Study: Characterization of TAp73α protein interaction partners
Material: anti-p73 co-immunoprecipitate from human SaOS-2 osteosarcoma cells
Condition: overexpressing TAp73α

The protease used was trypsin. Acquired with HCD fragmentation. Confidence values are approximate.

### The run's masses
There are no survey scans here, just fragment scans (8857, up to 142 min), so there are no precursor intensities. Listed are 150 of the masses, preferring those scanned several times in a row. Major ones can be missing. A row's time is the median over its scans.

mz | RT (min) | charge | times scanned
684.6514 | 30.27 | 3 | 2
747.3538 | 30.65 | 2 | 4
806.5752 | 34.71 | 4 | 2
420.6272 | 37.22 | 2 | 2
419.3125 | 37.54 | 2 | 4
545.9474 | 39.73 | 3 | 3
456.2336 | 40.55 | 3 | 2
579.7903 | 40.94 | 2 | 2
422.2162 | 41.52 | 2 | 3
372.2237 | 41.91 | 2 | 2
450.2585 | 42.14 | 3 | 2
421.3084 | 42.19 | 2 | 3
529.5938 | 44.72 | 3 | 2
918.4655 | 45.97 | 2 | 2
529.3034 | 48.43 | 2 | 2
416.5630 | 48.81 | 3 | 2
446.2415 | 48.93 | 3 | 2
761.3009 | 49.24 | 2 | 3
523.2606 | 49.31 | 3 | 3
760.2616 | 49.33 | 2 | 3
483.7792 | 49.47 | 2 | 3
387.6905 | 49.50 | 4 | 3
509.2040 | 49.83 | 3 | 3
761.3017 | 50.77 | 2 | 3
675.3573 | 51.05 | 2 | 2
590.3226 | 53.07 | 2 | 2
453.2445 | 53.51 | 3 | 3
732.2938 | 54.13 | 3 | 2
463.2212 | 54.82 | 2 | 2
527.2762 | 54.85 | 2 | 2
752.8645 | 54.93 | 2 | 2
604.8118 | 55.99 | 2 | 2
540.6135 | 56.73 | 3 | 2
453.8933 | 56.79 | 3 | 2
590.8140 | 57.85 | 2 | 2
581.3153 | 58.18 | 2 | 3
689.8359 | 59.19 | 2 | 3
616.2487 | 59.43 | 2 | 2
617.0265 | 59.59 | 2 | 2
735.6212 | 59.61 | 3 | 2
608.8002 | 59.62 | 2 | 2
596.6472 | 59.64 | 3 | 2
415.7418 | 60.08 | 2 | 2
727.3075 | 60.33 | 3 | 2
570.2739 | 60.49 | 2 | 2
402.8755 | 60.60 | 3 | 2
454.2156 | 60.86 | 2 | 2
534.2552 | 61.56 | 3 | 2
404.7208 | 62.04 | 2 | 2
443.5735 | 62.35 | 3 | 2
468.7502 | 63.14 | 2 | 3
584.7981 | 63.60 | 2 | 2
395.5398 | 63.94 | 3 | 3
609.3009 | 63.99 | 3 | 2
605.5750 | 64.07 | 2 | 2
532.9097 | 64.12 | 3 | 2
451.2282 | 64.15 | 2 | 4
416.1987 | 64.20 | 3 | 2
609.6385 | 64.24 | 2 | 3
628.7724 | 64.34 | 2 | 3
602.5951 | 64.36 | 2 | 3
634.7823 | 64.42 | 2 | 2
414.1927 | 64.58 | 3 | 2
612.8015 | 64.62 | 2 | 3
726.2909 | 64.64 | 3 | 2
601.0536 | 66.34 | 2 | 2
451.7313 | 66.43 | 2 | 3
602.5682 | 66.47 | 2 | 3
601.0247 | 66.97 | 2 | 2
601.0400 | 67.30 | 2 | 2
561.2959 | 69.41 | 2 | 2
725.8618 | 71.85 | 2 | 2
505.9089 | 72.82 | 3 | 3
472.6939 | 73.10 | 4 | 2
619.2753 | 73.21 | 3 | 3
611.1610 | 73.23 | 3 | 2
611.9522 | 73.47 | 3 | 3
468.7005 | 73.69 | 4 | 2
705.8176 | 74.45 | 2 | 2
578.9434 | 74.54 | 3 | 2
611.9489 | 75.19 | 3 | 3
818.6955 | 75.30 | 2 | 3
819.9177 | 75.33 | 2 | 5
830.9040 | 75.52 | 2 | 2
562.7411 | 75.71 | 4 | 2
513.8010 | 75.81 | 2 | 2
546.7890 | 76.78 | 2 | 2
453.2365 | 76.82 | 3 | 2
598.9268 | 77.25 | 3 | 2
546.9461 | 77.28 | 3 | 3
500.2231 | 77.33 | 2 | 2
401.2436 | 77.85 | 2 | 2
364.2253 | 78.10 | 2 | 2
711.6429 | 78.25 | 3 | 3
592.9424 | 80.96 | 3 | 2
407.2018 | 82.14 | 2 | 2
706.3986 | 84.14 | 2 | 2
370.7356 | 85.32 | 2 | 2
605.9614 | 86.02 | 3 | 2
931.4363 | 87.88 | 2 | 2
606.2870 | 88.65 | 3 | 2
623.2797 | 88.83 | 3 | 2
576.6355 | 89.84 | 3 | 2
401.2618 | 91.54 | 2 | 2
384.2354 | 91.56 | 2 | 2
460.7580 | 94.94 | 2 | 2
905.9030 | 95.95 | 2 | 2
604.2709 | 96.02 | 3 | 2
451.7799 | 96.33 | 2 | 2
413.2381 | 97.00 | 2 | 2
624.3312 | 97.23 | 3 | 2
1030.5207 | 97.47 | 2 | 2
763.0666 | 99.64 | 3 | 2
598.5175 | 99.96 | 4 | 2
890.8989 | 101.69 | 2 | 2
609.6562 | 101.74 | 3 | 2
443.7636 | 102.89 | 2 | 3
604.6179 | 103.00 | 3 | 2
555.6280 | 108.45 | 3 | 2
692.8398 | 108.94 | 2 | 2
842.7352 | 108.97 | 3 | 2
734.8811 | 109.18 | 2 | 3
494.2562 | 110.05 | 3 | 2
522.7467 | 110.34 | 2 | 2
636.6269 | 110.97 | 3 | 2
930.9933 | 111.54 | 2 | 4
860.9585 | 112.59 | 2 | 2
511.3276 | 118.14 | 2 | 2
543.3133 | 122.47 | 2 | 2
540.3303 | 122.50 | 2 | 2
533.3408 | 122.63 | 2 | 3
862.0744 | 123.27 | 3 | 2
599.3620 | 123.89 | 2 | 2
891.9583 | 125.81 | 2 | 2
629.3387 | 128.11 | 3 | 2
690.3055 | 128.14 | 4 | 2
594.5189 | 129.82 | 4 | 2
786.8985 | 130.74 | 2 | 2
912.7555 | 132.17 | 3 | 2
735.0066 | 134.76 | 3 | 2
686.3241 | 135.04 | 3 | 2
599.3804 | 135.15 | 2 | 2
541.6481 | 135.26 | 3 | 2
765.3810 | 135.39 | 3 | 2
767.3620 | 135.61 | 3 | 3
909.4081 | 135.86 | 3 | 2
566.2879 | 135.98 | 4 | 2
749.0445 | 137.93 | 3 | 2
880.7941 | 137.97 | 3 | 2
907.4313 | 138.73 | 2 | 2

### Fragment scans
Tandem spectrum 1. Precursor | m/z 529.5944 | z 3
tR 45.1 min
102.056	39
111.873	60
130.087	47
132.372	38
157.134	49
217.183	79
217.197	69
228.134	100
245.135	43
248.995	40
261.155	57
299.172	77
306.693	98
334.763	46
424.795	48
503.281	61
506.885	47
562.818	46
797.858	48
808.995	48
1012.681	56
Matched peaks:
y2 +NK	261.155
y4 +LE	503.281
b2 +VQ	228.134
b3 +A	299.172
y1-NH3	130.087
E immonium	102.056
Possible identities: {"VQALEEANNDLENK": "90%"}

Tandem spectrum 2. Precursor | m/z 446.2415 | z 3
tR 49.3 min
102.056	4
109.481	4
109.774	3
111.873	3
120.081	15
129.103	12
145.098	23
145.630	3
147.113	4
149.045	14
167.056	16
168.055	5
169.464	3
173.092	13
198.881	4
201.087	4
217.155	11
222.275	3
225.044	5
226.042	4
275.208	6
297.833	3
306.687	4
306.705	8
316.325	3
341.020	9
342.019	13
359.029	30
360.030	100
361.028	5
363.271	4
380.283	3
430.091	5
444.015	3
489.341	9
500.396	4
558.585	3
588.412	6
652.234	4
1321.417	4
Matched peaks:
y1 +K	147.113
y2 +K	275.208
y4 +TL	489.341
y5 +V	588.412
b2 +TA	173.092
y1-H2O	129.103
a2	145.098
E immonium	102.056
F immonium	120.081
Possible identities: {"TAAENDFVTLKK": "90%"}

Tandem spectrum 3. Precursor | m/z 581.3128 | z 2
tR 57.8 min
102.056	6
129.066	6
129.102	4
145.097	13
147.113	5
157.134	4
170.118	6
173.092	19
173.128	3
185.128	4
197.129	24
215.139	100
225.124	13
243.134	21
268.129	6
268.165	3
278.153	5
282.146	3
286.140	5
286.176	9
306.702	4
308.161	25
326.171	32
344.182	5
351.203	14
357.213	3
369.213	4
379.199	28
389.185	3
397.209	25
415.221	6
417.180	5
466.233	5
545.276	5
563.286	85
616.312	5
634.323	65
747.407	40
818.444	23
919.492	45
Matched peaks:
y1 +K	147.113
y2 +M	278.153
y3 +T	379.199
y4 +S	466.233
y5 +P	563.286
y5²⁺	282.146
y6 +A	634.323
y7 +L	747.407
y8 +A	818.444
y9 +T	919.492
b2 +EI	243.134
b3 +T	344.182
b4 +A	415.221
y1-H2O	129.102
y5-H2O	545.276
y6-H2O	616.312
b2-H2O	225.124
b3-H2O	326.171
b4-H2O	397.209
a1	102.056
a2	215.139
internal TA-CO	145.097
internal AL-CO	157.134
internal TA	173.092
internal AL	185.128
internal PST-H2O	268.129
internal ITA-H2O	268.165
internal PST	286.140
internal ITA	286.176
internal TALA	357.213
internal LAPS	369.213
internal PSTM	417.180
Possible identities: {"EITALAPSTMK": "99%"}

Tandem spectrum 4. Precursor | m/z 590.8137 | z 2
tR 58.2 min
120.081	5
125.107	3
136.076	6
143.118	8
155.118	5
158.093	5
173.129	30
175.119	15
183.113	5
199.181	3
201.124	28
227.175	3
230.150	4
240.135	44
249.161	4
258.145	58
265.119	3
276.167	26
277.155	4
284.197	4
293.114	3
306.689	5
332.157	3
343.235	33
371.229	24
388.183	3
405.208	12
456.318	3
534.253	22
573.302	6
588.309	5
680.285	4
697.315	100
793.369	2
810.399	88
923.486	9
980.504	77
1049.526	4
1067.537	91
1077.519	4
Matched peaks:
y1 +R	175.119
y2 +T	276.167
y3 +E	405.208
y4 +E	534.253
y5 +Y	697.315
y6 +I	810.399
y7 +L	923.486
y8 +G	980.504
y9 +S	1067.537
b2 +IS	201.124
b3 +G	258.145
b4 +L	371.229
y1-NH3	158.093
y3-NH3	388.183
y5-NH3	680.285
y6-NH3	793.369
y9-H2O	1049.526
b2-H2O	183.113
b3-H2O	240.135
a2	173.129
a3	230.150
a4	343.235
internal LI-CO	199.181
internal LI	227.175
internal IY-CO	249.161
internal YE-CO	265.119
internal IY	277.155
internal GLI	284.197
internal YE	293.114
Y immonium	136.076
Possible identities: {"ISGLIYEETR": "99%"}

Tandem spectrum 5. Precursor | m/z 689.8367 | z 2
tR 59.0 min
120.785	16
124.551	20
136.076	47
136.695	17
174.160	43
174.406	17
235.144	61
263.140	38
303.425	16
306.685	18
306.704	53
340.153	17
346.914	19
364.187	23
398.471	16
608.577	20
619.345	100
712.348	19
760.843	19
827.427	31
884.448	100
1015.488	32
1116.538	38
Matched peaks:
y7	827.427
y8 +G	884.448
y9 +M	1015.488
y10 +T	1116.538
b2 +VY	263.140
b3 +T	364.187
a2	235.144
Y immonium	136.076
Possible identities: {"VYTMGPPREELS": "90%"}

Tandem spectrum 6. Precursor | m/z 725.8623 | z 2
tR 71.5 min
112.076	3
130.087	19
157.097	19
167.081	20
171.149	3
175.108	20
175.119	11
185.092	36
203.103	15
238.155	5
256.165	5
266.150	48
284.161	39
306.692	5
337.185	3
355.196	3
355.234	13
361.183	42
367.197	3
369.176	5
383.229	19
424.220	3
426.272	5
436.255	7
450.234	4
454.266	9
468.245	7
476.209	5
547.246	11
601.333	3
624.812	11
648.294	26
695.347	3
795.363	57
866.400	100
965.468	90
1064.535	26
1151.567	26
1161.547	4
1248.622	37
Matched peaks:
y1 +R	175.119
y3 +GE	361.183
y4 +D	476.209
y5 +A	547.246
y6 +T	648.294
y7 +F	795.363
y8 +A	866.400
y9 +V	965.468
y10 +V	1064.535
y11 +S	1151.567
y12 +P	1248.622
y12²⁺	624.812
b2 +TT	203.103
b2-H2O	185.092
b4-H2O	369.176
b5-H2O	468.245
a2	175.108
internal PSV-H2O	266.150
internal PSV	284.161
internal PSVV	383.229
internal PSVVA	454.266
internal PSVVAF	601.333
Possible identities: {"TTPSVVAFTADGER": "99%"}

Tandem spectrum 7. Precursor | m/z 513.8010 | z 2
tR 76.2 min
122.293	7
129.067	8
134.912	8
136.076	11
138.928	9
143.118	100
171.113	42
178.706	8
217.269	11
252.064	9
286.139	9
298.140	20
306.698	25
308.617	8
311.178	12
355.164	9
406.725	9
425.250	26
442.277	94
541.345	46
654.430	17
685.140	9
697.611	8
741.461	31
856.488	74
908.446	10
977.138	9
Matched peaks:
y4	442.277
y5 +V	541.345
y6 +L	654.430
y7 +S	741.461
y8 +D	856.488
b2 +AV	171.113
b3 +D	286.139
y4-NH3	425.250
b4-H2O	355.164
a2	143.118
Possible identities: {"AVDSLVPIGR": "99%"}

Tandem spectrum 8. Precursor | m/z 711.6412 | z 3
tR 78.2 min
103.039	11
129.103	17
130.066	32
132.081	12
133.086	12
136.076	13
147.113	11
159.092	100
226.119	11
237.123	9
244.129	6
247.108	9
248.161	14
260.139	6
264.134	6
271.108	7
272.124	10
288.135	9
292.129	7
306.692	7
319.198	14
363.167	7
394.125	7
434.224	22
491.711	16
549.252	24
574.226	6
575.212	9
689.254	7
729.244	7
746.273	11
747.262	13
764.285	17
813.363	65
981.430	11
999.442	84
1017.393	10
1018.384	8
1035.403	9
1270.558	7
Matched peaks:
y1 +K	147.113
y2 +T	248.161
y3 +A	319.198
y4 +D	434.224
y5 +D	549.252
y7 +TY	813.363
y8 +W	999.442
y11 +DGV	1270.558
b2 +QY	292.129
b3 +A	363.167
b7	764.285
b10 +VDG	1035.403
y1-H2O	129.103
y8-H2O	981.430
y8-NH3²⁺	491.711
b5-H2O	574.226
b5-NH3	575.212
b6-H2O	689.254
b7-H2O	746.273
b7-NH3	747.262
b10-H2O	1017.393
b10-NH3	1018.384
a2	264.134
internal WT-CO	260.139
internal N[Deamidated]GV	272.124
internal WT	288.135
internal YDD	394.125
Y immonium	136.076
W immonium	159.092
Possible identities: {"QYANDN[Deamidated]GVDGVWTYDDATK": "90%"}

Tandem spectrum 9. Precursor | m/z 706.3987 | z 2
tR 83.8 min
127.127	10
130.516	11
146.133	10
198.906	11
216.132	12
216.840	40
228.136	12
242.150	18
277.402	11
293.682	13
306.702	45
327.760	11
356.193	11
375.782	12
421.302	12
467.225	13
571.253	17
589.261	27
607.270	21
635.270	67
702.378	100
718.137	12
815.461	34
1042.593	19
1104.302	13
Matched peaks:
y8	702.378
y9 +I	815.461
y11 +NI	1042.593
b3 +GAL	242.150
b5-NH3	467.225
internal LQN	356.193
Possible identities: {"GALQNIIPASTGAAK": "90%"}

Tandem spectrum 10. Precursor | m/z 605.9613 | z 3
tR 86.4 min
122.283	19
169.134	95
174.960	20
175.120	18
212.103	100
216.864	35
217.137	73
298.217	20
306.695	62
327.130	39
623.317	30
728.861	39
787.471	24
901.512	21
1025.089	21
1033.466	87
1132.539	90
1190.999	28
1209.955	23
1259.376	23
Matched peaks:
y1 +R	175.120
y5	623.317
y9	1033.466
y10 +V	1132.539
y13²⁺ +PNI	728.861
a2	217.137
internal DPN	327.130
Possible identities: {"IMDPNIVGSEHYDVAR": "90%"}

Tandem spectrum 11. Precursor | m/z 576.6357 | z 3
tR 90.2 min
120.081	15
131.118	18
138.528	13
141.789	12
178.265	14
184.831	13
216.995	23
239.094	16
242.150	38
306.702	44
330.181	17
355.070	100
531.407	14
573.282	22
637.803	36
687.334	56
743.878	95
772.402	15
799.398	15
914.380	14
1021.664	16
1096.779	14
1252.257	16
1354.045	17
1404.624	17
Matched peaks:
y5²⁺	330.181
y9²⁺	573.282
y10²⁺ +E	637.803
y11²⁺ +V	687.334
y12²⁺ +L	743.878
b2 +IQ	242.150
y13-NH3²⁺	799.398
Possible identities: {"IQLVEEELDRAQER": "90%"}

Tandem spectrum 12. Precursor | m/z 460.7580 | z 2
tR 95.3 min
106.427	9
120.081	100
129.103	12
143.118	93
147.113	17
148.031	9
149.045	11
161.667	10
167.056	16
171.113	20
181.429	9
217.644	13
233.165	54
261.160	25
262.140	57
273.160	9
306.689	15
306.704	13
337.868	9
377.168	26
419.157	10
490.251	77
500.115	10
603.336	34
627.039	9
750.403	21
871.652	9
Matched peaks:
y1 +K	147.113
y2 +D	262.140
y3 +D	377.168
y4 +I	490.251
y5 +I	603.336
y6 +F	750.403
b2 +GL	171.113
y1-H2O	129.103
a2	143.118
internal LF-CO	233.165
internal LF	261.160
F immonium	120.081
Possible identities: {"GLFIIDDK": "99%"}

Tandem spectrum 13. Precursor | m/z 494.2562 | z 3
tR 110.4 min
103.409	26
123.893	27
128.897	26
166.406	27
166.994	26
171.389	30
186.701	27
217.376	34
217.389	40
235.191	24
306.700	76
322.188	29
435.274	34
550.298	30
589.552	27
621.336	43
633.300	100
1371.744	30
Matched peaks:
y2 +FR	322.188
y3 +L	435.274
y4 +D	550.298
y5 +A	621.336
b5	633.300
Possible identities: {"ARFEELNADLFR": "90%"}

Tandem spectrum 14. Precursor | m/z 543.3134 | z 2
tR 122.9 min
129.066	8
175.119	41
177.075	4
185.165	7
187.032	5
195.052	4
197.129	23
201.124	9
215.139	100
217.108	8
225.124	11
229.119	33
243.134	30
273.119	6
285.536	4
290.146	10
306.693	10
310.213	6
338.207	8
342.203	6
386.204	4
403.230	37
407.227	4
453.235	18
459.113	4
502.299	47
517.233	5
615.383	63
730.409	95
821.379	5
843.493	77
Matched peaks:
y1 +R	175.119
y2 +D	290.146
y3 +L	403.230
y4 +V	502.299
y5 +L	615.383
y6 +D	730.409
y7 +I	843.493
b2 +EI	243.134
y2-NH3	273.119
y3-NH3	386.204
b2-H2O	225.124
b3-H2O	338.207
b4-H2O	453.235
a2	215.139
internal ID-CO	201.124
internal ID	229.119
internal IID	342.203
Possible identities: {"EIIDLVLDR": "99%"}

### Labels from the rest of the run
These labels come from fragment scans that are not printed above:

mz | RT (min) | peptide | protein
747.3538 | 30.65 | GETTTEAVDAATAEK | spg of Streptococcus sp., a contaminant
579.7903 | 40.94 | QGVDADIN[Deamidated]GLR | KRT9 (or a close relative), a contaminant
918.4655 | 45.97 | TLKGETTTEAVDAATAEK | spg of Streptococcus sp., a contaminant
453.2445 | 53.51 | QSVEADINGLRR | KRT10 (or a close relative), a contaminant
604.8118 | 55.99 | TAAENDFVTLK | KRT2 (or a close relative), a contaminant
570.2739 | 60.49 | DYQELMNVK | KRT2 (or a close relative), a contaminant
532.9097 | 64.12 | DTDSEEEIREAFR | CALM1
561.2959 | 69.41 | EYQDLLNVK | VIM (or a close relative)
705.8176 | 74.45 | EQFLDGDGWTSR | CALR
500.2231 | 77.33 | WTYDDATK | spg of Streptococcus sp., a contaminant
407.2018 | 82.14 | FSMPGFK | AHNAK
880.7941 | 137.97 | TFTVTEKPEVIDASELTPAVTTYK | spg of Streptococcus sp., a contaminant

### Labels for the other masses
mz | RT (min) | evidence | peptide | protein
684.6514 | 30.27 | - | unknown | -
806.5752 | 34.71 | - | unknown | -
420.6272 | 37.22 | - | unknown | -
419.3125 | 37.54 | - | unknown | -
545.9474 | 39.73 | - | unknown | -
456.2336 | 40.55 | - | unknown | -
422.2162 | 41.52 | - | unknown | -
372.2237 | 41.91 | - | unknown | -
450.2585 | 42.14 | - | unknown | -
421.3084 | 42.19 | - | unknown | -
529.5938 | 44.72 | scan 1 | VQALEEANNDLENK | KRT9 (or a close relative), a contaminant
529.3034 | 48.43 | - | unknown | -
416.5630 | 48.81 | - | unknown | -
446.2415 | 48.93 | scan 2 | TAAENDFVTLKK | KRT2 (or a close relative), a contaminant
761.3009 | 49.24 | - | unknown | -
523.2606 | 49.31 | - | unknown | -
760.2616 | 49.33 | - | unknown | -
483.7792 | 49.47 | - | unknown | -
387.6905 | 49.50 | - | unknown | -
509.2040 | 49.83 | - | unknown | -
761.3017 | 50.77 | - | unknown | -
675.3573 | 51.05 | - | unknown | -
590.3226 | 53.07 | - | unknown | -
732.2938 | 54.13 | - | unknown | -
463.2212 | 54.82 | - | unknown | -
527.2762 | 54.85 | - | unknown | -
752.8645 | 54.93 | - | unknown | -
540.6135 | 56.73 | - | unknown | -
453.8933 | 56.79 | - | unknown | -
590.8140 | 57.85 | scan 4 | ISGLIYEETR | H4C1
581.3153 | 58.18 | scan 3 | EITALAPSTMK | ACTG1 (or a close relative)
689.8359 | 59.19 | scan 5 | VYTMGPPREELS | -
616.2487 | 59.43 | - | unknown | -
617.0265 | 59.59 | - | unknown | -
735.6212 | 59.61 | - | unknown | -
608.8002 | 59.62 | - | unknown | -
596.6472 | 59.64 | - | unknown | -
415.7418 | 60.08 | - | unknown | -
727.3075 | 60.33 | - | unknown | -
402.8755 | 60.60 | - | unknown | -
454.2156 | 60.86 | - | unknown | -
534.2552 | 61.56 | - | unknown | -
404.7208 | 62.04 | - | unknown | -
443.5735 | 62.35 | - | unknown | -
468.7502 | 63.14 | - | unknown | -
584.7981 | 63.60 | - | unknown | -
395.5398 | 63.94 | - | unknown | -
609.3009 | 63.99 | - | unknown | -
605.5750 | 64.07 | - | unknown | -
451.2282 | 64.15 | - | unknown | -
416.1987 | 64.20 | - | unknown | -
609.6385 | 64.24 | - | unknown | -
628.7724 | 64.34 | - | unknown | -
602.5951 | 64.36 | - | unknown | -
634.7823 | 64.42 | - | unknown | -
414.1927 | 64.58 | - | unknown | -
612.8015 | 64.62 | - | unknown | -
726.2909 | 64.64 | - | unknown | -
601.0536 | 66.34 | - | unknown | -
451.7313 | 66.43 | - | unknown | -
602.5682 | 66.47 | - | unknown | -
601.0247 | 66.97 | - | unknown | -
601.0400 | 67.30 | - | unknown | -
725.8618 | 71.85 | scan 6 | TTPSVVAFTADGER | HSPA9
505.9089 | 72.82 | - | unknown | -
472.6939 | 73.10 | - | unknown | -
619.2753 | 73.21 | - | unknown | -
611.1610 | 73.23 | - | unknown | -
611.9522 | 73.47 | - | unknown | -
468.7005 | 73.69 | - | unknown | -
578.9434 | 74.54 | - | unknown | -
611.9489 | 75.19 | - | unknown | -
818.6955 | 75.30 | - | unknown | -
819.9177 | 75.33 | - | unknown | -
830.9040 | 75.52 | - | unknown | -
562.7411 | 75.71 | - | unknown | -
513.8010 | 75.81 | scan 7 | AVDSLVPIGR | ATP5F1A
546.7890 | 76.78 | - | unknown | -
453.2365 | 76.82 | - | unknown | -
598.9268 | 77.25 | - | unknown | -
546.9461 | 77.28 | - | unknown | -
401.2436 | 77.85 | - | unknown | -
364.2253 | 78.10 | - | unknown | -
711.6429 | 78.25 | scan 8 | QYANDN[Deamidated]GVDGVWTYDDATK | spg of Streptococcus sp., a contaminant
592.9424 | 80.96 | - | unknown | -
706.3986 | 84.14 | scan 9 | GALQNIIPASTGAAK | GAPDH
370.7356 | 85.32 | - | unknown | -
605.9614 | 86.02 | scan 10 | IMDPNIVGSEHYDVAR | ATP5F1B
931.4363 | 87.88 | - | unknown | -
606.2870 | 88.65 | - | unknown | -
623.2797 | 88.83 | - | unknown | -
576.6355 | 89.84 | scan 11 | IQLVEEELDRAQER | TPM3 (or a close relative)
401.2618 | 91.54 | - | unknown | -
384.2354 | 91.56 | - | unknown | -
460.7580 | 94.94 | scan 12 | GLFIIDDK | PRDX1 (or a close relative)
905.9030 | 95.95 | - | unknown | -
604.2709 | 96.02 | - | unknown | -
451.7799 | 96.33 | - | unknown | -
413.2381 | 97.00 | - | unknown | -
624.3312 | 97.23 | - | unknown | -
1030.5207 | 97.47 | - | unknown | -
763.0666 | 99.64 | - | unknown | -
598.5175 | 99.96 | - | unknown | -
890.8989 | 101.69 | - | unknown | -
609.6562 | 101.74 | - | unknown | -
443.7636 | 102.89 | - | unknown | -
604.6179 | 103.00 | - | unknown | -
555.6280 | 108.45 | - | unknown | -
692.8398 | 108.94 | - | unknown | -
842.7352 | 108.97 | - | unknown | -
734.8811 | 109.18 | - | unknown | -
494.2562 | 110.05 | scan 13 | ARFEELNADLFR | HSPA8 (or a close relative)
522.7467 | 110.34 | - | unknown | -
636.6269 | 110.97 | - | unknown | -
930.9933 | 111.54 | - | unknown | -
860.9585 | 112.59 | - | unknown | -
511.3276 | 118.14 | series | likely an ethoxylated polymer, in a series 44.026 Da apart in neutral mass | -
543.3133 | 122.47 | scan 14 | EIIDLVLDR | TUBA1B (or a close relative)
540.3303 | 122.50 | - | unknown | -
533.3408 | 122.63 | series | likely an ethoxylated polymer, in a series 44.026 Da apart in neutral mass | -
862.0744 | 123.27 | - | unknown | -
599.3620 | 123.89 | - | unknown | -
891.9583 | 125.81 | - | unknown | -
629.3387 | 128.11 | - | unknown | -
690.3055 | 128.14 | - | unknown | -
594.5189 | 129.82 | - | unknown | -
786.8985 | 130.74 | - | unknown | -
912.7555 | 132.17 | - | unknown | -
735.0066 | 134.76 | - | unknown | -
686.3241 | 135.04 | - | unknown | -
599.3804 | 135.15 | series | likely an ethoxylated polymer, in a series 44.026 Da apart in neutral mass | -
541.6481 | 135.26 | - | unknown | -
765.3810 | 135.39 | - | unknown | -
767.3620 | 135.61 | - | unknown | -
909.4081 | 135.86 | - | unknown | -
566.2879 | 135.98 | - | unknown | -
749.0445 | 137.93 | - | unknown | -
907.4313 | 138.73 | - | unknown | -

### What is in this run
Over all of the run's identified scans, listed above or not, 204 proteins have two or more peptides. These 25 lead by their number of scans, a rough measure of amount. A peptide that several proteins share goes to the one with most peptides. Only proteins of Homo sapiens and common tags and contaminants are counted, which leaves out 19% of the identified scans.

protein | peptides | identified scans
Keratin, type II cytoskeletal 1 (KRT1, P04264), a common contaminant | 23 | 60
Trypsin (P00761, Sus scrofa), a common contaminant | 11 | 58
Keratin, type I cytoskeletal 9 (KRT9, P35527), a common contaminant | 22 | 52
Immunoglobulin G-binding protein G (spg, P06654, Streptococcus sp.), a common contaminant | 14 | 49
Endoplasmic reticulum chaperone BiP (HSPA5, P11021) | 17 | 34
Stress-70 protein, mitochondrial (HSPA9, P38646) | 17 | 31
Neuroblast differentiation-associated protein AHNAK (AHNAK, Q09666) | 23 | 26
Heat shock cognate 71 kDa protein (HSPA8, P11142) | 15 | 25
Actin, cytoplasmic 2 (ACTG1, P63261) | 11 | 25
Filamin-A (FLNA, P21333) | 22 | 24
Tumor protein p73 (TP73, O15350) | 13 | 20
Heat shock protein HSP 90-beta (HSP90AB1, P08238) | 15 | 17
Prelamin-A/C (LMNA, P02545) | 15 | 17
Tubulin alpha-1B chain (TUBA1B, P68363) (or a close relative) | 13 | 17
Keratin, type I cytoskeletal 10 (KRT10, P13645), a common contaminant | 13 | 17
Keratin, type II cytoskeletal 2 epidermal (KRT2, P35908), a common contaminant | 12 | 16
Annexin A2 (ANXA2, P07355) | 9 | 15
Protein disulfide-isomerase (P4HB, P07237) | 12 | 14
Vimentin (VIM, P08670) | 12 | 14
E3 ubiquitin-protein ligase TRIM21 (TRIM21, P19474) | 10 | 13
ATP synthase F(1) complex subunit alpha, mitochondrial (ATP5F1A, P25705) | 9 | 12
Tubulin beta-4B chain (TUBB4B, P68371) (or a close relative) | 7 | 11
Elongation factor 1-alpha 1 (EEF1A1, P68104) (or a close relative) | 6 | 11
Peroxiredoxin-1 (PRDX1, Q06830) | 6 | 11
Heterogeneous nuclear ribonucleoprotein M (HNRNPM, P52272) | 9 | 9